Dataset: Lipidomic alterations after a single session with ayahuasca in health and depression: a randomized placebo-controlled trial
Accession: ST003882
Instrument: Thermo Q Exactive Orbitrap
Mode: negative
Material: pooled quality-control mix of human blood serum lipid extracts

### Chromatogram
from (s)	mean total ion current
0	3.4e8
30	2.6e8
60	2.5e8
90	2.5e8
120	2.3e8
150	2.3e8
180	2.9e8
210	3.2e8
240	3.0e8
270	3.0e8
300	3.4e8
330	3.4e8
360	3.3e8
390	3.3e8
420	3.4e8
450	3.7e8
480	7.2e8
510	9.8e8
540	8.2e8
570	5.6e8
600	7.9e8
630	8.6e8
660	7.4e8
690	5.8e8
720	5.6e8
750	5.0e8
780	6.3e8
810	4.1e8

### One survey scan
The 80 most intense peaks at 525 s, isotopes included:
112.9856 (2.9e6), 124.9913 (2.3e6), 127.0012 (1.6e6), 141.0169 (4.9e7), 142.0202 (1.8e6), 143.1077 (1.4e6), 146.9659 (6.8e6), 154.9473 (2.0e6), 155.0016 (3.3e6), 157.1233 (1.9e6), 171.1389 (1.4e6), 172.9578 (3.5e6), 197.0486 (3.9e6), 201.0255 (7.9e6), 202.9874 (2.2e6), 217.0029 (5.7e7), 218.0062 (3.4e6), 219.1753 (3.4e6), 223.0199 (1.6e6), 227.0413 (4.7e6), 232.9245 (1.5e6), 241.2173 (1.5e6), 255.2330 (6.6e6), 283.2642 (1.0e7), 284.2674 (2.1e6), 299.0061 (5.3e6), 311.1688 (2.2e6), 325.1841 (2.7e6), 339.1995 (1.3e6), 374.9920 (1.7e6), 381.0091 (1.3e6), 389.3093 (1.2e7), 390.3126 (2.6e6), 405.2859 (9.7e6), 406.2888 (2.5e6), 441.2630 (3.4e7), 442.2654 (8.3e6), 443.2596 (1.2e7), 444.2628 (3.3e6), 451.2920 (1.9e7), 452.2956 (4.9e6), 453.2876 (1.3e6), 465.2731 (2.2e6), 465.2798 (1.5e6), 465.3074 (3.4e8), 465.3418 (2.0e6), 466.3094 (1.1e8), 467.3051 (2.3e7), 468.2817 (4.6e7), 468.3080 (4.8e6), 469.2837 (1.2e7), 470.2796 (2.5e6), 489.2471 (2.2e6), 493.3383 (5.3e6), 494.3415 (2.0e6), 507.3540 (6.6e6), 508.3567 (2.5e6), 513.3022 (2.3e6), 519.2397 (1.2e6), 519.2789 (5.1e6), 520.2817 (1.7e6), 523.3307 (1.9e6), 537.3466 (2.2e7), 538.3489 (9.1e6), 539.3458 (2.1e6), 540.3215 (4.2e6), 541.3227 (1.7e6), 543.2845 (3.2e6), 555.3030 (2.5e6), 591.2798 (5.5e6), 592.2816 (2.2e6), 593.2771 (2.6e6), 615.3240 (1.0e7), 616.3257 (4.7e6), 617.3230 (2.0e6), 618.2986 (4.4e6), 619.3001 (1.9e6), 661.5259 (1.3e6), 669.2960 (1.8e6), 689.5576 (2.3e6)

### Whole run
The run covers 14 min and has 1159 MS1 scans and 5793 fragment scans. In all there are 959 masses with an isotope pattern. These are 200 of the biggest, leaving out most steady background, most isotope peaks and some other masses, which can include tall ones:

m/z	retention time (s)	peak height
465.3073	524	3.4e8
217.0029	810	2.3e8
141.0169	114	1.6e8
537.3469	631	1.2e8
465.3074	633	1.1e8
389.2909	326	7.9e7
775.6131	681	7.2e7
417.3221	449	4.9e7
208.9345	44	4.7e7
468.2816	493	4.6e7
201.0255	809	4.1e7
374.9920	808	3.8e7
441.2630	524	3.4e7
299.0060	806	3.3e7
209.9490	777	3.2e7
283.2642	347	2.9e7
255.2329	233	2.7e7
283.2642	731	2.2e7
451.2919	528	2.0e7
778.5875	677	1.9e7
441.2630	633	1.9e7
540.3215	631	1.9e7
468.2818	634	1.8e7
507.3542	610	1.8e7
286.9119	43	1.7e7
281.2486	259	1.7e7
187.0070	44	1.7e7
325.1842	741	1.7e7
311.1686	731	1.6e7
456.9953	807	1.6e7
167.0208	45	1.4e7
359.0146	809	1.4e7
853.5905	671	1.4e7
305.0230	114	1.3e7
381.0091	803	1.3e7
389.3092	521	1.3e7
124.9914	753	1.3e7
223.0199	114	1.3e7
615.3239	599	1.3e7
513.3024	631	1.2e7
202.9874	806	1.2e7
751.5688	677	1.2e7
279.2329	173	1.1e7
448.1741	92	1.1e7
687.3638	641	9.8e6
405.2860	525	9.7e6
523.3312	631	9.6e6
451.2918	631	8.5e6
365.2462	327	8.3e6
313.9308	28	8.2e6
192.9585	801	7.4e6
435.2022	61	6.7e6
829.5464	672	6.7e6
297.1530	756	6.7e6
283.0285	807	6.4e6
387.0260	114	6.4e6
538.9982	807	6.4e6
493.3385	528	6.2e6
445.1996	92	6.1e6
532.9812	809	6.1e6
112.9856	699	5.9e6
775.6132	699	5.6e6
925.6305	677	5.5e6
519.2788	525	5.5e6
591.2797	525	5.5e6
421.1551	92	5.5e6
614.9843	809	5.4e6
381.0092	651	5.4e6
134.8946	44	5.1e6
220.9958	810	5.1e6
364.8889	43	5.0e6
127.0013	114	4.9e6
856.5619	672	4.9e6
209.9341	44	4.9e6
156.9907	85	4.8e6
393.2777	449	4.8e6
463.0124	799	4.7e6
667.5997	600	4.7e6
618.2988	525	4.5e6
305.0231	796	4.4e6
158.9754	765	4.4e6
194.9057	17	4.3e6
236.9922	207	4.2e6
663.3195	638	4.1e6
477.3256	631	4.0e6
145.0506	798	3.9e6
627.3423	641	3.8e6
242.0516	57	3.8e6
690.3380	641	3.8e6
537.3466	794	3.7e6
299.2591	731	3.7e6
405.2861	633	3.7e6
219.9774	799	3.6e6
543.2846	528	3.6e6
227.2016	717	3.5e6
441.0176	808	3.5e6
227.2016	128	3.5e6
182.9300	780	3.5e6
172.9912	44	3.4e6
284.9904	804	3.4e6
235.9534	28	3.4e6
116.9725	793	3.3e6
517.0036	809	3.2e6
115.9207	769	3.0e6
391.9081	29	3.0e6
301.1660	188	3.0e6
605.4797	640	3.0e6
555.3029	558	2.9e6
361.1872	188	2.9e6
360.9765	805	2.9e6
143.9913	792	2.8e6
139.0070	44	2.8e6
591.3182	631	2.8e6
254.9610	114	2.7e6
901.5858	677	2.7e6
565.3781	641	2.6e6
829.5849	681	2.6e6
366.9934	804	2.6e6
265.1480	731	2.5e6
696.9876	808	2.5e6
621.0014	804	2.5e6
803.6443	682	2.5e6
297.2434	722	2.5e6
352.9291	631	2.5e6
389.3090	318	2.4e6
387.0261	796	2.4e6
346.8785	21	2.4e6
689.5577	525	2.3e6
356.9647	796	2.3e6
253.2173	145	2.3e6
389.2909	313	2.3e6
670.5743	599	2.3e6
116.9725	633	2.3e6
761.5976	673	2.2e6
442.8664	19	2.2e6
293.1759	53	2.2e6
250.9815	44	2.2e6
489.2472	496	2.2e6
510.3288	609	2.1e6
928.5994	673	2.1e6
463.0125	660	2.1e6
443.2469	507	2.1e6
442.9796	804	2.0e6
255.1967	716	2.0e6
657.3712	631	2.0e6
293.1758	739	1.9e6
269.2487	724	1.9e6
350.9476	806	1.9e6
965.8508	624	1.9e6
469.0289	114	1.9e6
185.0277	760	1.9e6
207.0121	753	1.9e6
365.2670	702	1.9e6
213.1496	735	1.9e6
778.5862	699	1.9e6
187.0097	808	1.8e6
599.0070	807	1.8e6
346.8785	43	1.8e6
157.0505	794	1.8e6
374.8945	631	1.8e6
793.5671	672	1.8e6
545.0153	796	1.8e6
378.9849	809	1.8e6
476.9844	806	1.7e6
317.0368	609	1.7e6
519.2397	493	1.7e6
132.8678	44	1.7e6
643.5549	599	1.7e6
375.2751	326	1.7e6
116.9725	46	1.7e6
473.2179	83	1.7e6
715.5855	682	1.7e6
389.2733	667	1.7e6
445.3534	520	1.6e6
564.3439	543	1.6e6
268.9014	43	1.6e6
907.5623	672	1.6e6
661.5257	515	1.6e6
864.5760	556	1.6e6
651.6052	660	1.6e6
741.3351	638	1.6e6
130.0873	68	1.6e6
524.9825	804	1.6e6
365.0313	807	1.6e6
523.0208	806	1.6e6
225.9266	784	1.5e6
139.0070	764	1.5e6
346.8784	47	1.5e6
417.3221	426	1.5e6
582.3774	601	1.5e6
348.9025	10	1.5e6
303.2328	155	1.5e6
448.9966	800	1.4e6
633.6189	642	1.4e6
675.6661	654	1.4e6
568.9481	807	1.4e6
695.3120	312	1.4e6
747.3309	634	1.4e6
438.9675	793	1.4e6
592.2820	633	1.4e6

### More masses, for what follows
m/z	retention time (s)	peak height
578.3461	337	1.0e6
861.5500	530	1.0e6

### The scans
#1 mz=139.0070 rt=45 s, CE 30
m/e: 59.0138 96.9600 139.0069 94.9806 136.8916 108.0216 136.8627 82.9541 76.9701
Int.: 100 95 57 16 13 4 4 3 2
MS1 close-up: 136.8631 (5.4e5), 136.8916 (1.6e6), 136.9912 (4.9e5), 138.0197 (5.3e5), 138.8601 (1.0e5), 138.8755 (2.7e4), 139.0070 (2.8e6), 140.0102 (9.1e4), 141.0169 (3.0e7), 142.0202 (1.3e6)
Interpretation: Likely formula C3H8O4S ([M-H]-, ion C3H7O4S-). (p = 0.89).
Annotated peaks:
- 59.0138 = C2H3O2- (loss of CH4O2S)
- 94.9806 = CH3O3S- (loss of C2H4O)
- 96.9600 = HO4S- (loss of C3H6)
- 139.0069 = C3H7O4S- precursor

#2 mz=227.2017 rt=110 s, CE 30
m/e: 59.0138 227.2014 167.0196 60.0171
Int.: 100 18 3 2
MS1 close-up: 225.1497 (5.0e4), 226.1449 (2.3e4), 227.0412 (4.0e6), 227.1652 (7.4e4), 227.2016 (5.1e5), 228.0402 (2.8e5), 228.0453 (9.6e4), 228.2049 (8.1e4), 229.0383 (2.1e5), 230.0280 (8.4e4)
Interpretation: Likely formula C14H28O2 ([M-H]-, ion C14H27O2-). (p = 0.98). Likely class: Fatty Acyls.
Structure candidates for C14H28O2 [M-H]-, most likely first:
- 45% Dodecyl acetate, CCCCCCCCCCCCOC(C)=O
- 55% not listed
Annotated peaks:
- 59.0138 = C2H3O2-
- 227.2014 = C14H27O2- precursor

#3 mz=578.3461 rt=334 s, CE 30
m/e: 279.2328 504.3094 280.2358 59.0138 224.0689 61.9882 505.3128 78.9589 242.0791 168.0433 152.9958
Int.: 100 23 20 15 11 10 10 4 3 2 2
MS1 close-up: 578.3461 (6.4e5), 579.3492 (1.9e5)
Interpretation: Probably LPC 18:2, C26H50NO7P, as [M+CH3COO]-. (p = 0.87).
Annotated peaks:
- 59.0138 = C2H3O2-
- 224.0689 = C7H15NO5P-
- 279.2328 = C18H31O2-
- 504.3094 = C25H47NO7P- (loss of C3H6O2)

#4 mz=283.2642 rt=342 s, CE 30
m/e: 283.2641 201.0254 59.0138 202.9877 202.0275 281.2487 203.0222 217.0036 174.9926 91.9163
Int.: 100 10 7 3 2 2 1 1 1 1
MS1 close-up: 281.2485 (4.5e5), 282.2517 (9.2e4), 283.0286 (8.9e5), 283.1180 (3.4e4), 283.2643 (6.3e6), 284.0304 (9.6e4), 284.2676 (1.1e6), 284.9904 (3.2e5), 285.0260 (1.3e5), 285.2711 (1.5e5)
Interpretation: Likely formula C18H36O2 ([M-H]-, ion C18H35O2-).

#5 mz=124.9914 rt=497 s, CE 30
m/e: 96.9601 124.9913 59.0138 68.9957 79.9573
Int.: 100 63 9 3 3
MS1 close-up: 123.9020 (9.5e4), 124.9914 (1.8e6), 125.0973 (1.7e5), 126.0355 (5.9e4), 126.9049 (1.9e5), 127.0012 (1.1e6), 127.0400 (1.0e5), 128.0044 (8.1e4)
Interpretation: [M-H]- of C2H6O4S, probably Ethyl sulfate, CCOS(=O)(=O)O. (p = 0.88). Likely class: Organic sulfuric acids and derivatives.
Structure candidates for C2H6O4S [M-H]-, most likely first:
- 88% Ethyl sulfate, CCOS(=O)(=O)O
- 12% not listed
Annotated peaks:
- 59.0138 = C2H3O2- (loss of H2O2S)
- 96.9601 = HO4S- hydrogen sulfate
- 124.9913 = C2H5O4S- precursor

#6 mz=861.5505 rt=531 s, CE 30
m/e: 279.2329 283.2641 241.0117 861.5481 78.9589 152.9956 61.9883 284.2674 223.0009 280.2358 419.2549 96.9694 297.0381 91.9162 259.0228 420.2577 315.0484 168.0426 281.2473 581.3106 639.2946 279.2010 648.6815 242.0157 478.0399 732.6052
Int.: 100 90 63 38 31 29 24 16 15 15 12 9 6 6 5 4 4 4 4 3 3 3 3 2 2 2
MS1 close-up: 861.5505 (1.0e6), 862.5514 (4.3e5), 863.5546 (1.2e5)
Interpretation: The fragments point to phosphatidylinositol: PI 18:0_18:2, C45H83O13P, [M-H]-. Double-bond positions are not determined.
Annotated peaks:
- 78.9589 = O3P-
- 96.9694 = H2O4P-
- 152.9956 = C3H6O5P-
- 223.0009 = C6H8O7P-
- 241.0117 = C6H10O8P-
- 259.0228 = C6H12O9P-
- 279.2329 = C18H31O2-
- 283.2641 = C18H35O2-
- 297.0381 = C9H14O9P-
- 861.5481 = C45H82O13P- precursor

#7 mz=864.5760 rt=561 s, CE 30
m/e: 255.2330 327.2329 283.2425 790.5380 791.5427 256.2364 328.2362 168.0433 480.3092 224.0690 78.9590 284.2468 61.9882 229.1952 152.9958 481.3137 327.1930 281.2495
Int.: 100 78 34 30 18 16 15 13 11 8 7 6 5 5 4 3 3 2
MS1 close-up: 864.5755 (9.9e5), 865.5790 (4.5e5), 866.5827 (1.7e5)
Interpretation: PC 16:0_22:6, C46H80NO8P, [M+CH3COO]-; phosphatidylcholine by its class-specific fragments. Chain lengths come from the fragments; sn-positions and double-bond positions are open.
Annotated peaks:
- 78.9590 = O3P-
- 168.0433 = C4H11NO4P-
- 224.0690 = C7H15NO5P-
- 229.1952 = C17H25-
- 255.2330 = C16H31O2-
- 283.2425 = C21H31-
- 327.2329 = C22H31O2-
- 480.3092 = C23H47NO7P-
- 790.5380 = C45H77NO8P- (loss of C3H6O2)

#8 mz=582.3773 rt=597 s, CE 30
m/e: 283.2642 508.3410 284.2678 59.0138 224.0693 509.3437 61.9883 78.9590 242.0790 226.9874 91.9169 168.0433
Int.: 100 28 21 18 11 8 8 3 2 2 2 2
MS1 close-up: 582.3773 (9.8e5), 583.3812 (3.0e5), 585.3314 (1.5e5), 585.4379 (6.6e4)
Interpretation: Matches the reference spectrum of LPC 18:0: C26H54NO7P, ion [M+CH3COO]-. Branching and the place of the chain on the backbone are not determined. Belongs to lysophosphatidylcholine.
Annotated peaks:
- 78.9590 = O3P-
- 168.0433 = C4H11NO4P-
- 224.0693 = C7H15NO5P-
- 242.0790 = C7H17NO6P-
- 283.2642 = C18H35O2-
- 508.3410 = C25H51NO7P- (loss of C3H6O2)

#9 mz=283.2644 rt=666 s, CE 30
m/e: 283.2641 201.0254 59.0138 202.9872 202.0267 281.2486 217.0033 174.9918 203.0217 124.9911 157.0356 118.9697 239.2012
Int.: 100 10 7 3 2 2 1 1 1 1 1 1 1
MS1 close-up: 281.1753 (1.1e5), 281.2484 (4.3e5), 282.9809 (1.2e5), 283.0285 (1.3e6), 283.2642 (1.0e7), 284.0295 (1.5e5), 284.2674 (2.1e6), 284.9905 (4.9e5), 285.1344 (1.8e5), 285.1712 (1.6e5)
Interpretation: Likely formula C18H36O2 ([M-H]-, ion C18H35O2-).

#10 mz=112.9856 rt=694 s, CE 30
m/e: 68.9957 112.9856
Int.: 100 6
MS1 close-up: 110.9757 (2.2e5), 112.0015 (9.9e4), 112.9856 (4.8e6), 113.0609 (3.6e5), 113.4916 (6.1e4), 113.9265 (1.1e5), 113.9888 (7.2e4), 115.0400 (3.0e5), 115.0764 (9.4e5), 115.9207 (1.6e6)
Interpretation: Likely formula C2HF3O2 ([M-H]-, ion C2F3O2-). (p = 0.92). Likely class: Carboxylic acids and derivatives. A better scan would help confirm this.
Structure candidates for C2HF3O2 [M-H]-, most likely first:
- 48% Trifluoroacetic acid, O=C(O)C(F)(F)F
- 9% 2,2-difluoro-2-hydroxyacetyl fluoride, O=C(F)C(O)(F)F
- 5% difluoromethyl carbonofluoridate, O=C(F)OC(F)F
- 38% not listed
Annotated peaks:
- 68.9957 = CF3- (loss of CO2)
- 112.9856 = C2F3O2- precursor

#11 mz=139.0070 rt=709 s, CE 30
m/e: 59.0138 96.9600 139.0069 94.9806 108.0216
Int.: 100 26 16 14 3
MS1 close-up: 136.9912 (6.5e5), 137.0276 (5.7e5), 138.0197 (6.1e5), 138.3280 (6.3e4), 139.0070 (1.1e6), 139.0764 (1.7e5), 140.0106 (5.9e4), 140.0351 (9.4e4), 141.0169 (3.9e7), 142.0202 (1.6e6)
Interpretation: Likely formula C3H8O4S ([M-H]-, ion C3H7O4S-). (p = 0.90).
Annotated peaks:
- 59.0138 = C2H3O2- (loss of CH4O2S)
- 94.9806 = CH3O3S- (loss of C2H4O)
- 96.9600 = HO4S- (loss of C3H6)
- 139.0069 = C3H7O4S- precursor

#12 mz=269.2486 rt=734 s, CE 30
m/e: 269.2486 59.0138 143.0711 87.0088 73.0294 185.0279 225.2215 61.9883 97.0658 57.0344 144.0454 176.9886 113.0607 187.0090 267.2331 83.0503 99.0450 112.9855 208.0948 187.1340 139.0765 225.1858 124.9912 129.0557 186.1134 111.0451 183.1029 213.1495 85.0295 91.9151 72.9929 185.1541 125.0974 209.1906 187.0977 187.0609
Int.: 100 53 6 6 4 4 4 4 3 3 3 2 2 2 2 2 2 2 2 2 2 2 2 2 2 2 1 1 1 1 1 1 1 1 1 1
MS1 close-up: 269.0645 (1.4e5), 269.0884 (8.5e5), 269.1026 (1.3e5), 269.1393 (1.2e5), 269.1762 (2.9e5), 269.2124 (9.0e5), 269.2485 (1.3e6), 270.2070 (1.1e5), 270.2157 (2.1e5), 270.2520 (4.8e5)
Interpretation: Likely formula C17H34O2 ([M-H]-, ion C17H33O2-). (p = 0.88) The spectrum may be mixed.
Structure candidates for C17H34O2 [M-H]-, most likely first:
- 8% Isopropyl myristate, CCCCCCCCCCCCCC(=O)OC(C)C
- 3% Pentadecyl acetate, CCCCCCCCCCCCCCCOC(C)=O
- 89% not listed
Annotated peaks:
- 57.0344 = C3H5O-
- 59.0138 = C2H3O2-
- 73.0294 = C3H5O2-
- 97.0658 = C6H9O-
- 113.0607 = C6H9O2-
- 225.2215 = C15H29O- (loss of C2H4O)
- 269.2486 = C17H33O2- precursor

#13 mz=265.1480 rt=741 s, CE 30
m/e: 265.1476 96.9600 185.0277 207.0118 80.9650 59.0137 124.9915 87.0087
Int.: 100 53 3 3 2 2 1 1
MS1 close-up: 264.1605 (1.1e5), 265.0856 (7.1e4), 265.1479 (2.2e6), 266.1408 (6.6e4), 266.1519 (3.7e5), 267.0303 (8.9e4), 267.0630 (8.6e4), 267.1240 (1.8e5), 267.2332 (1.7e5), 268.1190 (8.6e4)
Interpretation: Tentatively Dodecyl sulfate, CCCCCCCCCCCCOS(=O)(=O)O or a related isomer (C12H26O4S, [M-H]-). (p = 0.65). Likely class: Organic sulfuric acids and derivatives.
Annotated peaks:
- 96.9600 = HO4S-
- 265.1476 = C12H25O4S- precursor

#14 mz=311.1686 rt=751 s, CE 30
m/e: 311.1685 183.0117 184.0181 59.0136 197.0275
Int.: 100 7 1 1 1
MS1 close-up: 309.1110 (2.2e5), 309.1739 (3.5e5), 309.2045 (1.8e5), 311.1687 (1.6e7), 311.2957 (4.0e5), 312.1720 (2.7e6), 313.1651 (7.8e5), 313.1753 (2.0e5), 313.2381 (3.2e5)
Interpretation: Likely formula C17H28O3S ([M-H]-, ion C17H27O3S-). (p = 0.99). Likely class: Benzene and substituted derivatives.
Structure candidates for C17H28O3S [M-H]-, most likely first:
- 13% 4-undecan-3-ylbenzenesulfonic acid, CCCCCCCCC(CC)c1ccc(S(=O)(=O)O)cc1
- 11% 4-undecan-6-ylbenzenesulfonic acid, CCCCCC(CCCCC)c1ccc(S(=O)(=O)O)cc1
- 7% C11-LAS, CCCCCCC(CCCC)c1ccc(S(=O)(=O)O)cc1
- 7% 4-undecan-2-ylbenzenesulfonic acid, CCCCCCCCCC(C)c1ccc(S(=O)(=O)O)cc1
- 62% not listed
Annotated peaks:
- 59.0136 = C2H3O2-
- 183.0117 = C8H7O3S-
- 197.0275 = C9H9O3S-
- 311.1685 = C17H27O3S- precursor

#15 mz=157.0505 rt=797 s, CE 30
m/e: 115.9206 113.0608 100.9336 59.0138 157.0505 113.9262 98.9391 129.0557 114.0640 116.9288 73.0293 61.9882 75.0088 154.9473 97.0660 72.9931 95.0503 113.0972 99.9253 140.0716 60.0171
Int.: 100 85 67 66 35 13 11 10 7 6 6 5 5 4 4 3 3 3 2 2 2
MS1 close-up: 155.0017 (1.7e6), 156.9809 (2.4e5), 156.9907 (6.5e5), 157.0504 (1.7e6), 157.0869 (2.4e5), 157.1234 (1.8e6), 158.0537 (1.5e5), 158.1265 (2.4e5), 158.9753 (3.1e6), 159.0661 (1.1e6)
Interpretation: Likely formula C7H10O4 ([M-H]-, ion C7H9O4-). The spectrum may be mixed.

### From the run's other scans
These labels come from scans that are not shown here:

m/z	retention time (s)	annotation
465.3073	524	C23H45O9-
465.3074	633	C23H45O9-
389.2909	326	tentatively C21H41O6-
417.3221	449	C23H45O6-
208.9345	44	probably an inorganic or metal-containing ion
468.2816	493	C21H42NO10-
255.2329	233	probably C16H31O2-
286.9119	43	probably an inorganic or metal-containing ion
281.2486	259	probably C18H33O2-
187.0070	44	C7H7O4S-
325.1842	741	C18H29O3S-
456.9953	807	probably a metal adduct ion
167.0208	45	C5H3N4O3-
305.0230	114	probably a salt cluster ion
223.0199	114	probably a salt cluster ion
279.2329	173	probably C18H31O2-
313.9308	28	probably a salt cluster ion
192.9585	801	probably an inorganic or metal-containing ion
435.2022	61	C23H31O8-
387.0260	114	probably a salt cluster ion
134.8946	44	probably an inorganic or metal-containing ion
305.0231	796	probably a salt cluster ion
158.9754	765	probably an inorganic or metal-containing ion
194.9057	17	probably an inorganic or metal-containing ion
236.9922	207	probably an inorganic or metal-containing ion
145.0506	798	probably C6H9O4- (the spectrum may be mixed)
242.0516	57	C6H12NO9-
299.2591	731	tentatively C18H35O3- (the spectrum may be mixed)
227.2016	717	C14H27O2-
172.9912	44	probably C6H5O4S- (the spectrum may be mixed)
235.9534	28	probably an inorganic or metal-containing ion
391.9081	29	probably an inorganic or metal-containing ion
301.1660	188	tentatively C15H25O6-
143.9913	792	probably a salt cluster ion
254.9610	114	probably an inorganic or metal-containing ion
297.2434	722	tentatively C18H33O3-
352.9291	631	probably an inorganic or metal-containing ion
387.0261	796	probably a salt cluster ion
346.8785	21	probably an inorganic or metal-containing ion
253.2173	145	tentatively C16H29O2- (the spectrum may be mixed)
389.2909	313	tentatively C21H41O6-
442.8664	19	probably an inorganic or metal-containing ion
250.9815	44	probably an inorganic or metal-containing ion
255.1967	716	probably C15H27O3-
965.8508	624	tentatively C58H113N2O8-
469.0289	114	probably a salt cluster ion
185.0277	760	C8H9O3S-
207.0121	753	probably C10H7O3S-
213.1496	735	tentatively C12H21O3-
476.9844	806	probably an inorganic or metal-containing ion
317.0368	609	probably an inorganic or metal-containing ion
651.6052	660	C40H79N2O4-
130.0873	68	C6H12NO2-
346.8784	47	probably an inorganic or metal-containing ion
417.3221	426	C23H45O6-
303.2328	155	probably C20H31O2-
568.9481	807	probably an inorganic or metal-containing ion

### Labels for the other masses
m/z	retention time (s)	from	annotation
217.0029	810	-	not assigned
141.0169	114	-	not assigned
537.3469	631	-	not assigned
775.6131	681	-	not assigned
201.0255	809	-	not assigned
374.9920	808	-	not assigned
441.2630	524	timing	probably [M+Cl]- of the molecule that gives 465.3073 (C21H42O7)
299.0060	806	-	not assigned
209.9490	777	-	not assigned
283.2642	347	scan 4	probably C18H36O2 [M-H]-
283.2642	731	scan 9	probably C18H36O2 [M-H]-
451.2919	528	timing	probably [M+HCOO]- of the molecule that gives 465.3073 (C21H42O7)
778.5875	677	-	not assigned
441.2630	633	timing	probably [M+Cl]- of the molecule that gives 465.3074 (C21H42O7)
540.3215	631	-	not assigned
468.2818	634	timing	probably [M+NO3]- of the molecule that gives 465.3074 (C21H42O7)
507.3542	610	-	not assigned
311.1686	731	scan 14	probably C17H28O3S [M-H]-
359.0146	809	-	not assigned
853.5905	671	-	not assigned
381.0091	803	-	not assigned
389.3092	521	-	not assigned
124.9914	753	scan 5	likely Ethyl sulfate, C2H6O4S [M-H]-
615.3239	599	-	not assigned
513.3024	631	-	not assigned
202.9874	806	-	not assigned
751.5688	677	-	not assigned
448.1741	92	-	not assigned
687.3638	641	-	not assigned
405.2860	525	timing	probably [M-H]- of the molecule that gives 465.3073 (C21H42O7)
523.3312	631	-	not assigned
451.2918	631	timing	probably [M+HCOO]- of the molecule that gives 465.3074 (C21H42O7)
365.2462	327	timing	probably [M+Cl]- of the molecule that gives 389.2909 (tentatively C19H38O4)
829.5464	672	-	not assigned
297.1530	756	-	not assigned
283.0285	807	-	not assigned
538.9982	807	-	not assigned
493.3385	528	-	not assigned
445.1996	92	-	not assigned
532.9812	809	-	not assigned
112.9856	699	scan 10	probably C2HF3O2 [M-H]-
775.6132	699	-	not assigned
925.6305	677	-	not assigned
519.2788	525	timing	probably [M+CF3COO]- of the molecule that gives 465.3073 (C21H42O7)
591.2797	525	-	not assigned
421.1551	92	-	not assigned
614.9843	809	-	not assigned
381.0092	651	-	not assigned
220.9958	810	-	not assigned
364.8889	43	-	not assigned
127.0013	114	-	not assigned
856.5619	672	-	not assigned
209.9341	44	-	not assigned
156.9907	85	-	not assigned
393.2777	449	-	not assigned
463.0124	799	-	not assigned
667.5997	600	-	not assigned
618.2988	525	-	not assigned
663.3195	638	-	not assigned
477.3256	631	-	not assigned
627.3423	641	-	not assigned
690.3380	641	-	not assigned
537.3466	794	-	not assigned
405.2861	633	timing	probably [M-H]- of the molecule that gives 465.3074 (C21H42O7)
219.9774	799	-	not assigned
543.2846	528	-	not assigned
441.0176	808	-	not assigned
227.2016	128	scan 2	probably C14H28O2 [M-H]-
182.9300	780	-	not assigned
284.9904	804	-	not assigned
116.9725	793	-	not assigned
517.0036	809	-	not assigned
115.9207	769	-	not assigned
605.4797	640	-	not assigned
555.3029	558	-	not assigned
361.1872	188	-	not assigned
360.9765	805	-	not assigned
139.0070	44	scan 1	probably C3H8O4S [M-H]-
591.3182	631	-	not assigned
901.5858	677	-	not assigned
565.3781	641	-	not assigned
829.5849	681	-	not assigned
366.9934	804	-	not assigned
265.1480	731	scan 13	tentatively Dodecyl sulfate or an isomer, C12H26O4S [M-H]-, usually a lab contaminant
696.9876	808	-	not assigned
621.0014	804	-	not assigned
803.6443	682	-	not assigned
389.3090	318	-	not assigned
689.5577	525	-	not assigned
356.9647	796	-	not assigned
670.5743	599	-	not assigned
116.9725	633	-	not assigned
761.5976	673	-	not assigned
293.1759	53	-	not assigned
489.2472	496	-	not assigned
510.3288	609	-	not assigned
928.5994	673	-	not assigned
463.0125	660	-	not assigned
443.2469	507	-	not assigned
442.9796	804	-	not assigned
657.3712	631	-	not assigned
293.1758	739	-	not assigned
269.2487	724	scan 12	probably C17H34O2 [M-H]- (the spectrum may be mixed)
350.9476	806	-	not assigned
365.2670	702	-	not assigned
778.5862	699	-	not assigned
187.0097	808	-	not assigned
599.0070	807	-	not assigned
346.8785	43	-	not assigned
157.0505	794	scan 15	probably C7H10O4 [M-H]- (the spectrum may be mixed)
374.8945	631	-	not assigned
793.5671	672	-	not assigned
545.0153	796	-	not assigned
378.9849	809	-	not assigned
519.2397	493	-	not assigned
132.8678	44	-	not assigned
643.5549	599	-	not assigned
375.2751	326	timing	probably [M+HCOO]- of the molecule that gives 389.2909 (tentatively C19H38O4)
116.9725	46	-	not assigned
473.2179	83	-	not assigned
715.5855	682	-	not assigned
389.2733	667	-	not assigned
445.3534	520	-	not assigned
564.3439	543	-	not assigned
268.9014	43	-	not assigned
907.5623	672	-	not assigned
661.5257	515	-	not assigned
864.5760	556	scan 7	PC 16:0_22:6, C46H80NO8P [M+CH3COO]-
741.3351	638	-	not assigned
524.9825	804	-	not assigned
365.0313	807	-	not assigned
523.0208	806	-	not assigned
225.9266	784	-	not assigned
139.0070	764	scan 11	probably C3H8O4S [M-H]-
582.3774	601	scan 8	putatively LPC 18:0, C26H54NO7P [M+CH3COO]-
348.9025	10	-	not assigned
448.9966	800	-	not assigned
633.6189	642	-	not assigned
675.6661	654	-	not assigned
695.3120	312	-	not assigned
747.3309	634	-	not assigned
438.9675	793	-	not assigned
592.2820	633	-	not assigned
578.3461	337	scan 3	likely LPC 18:2, C26H50NO7P [M+CH3COO]-
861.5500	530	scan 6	PI 18:0_18:2, C45H83O13P [M-H]-

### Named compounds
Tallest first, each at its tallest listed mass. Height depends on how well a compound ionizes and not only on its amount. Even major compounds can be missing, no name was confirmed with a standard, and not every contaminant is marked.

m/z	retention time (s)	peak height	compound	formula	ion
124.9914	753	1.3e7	likely Ethyl sulfate	C2H6O4S	[M-H]-
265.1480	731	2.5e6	tentatively Dodecyl sulfate or an isomer, usually a lab contaminant	C12H26O4S	[M-H]-
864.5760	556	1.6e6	PC 16:0_22:6	C46H80NO8P	[M+CH3COO]-
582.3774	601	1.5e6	putatively LPC 18:0	C26H54NO7P	[M+CH3COO]-
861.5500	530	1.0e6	PI 18:0_18:2	C45H83O13P	[M-H]-
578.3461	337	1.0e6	likely LPC 18:2	C26H50NO7P	[M+CH3COO]-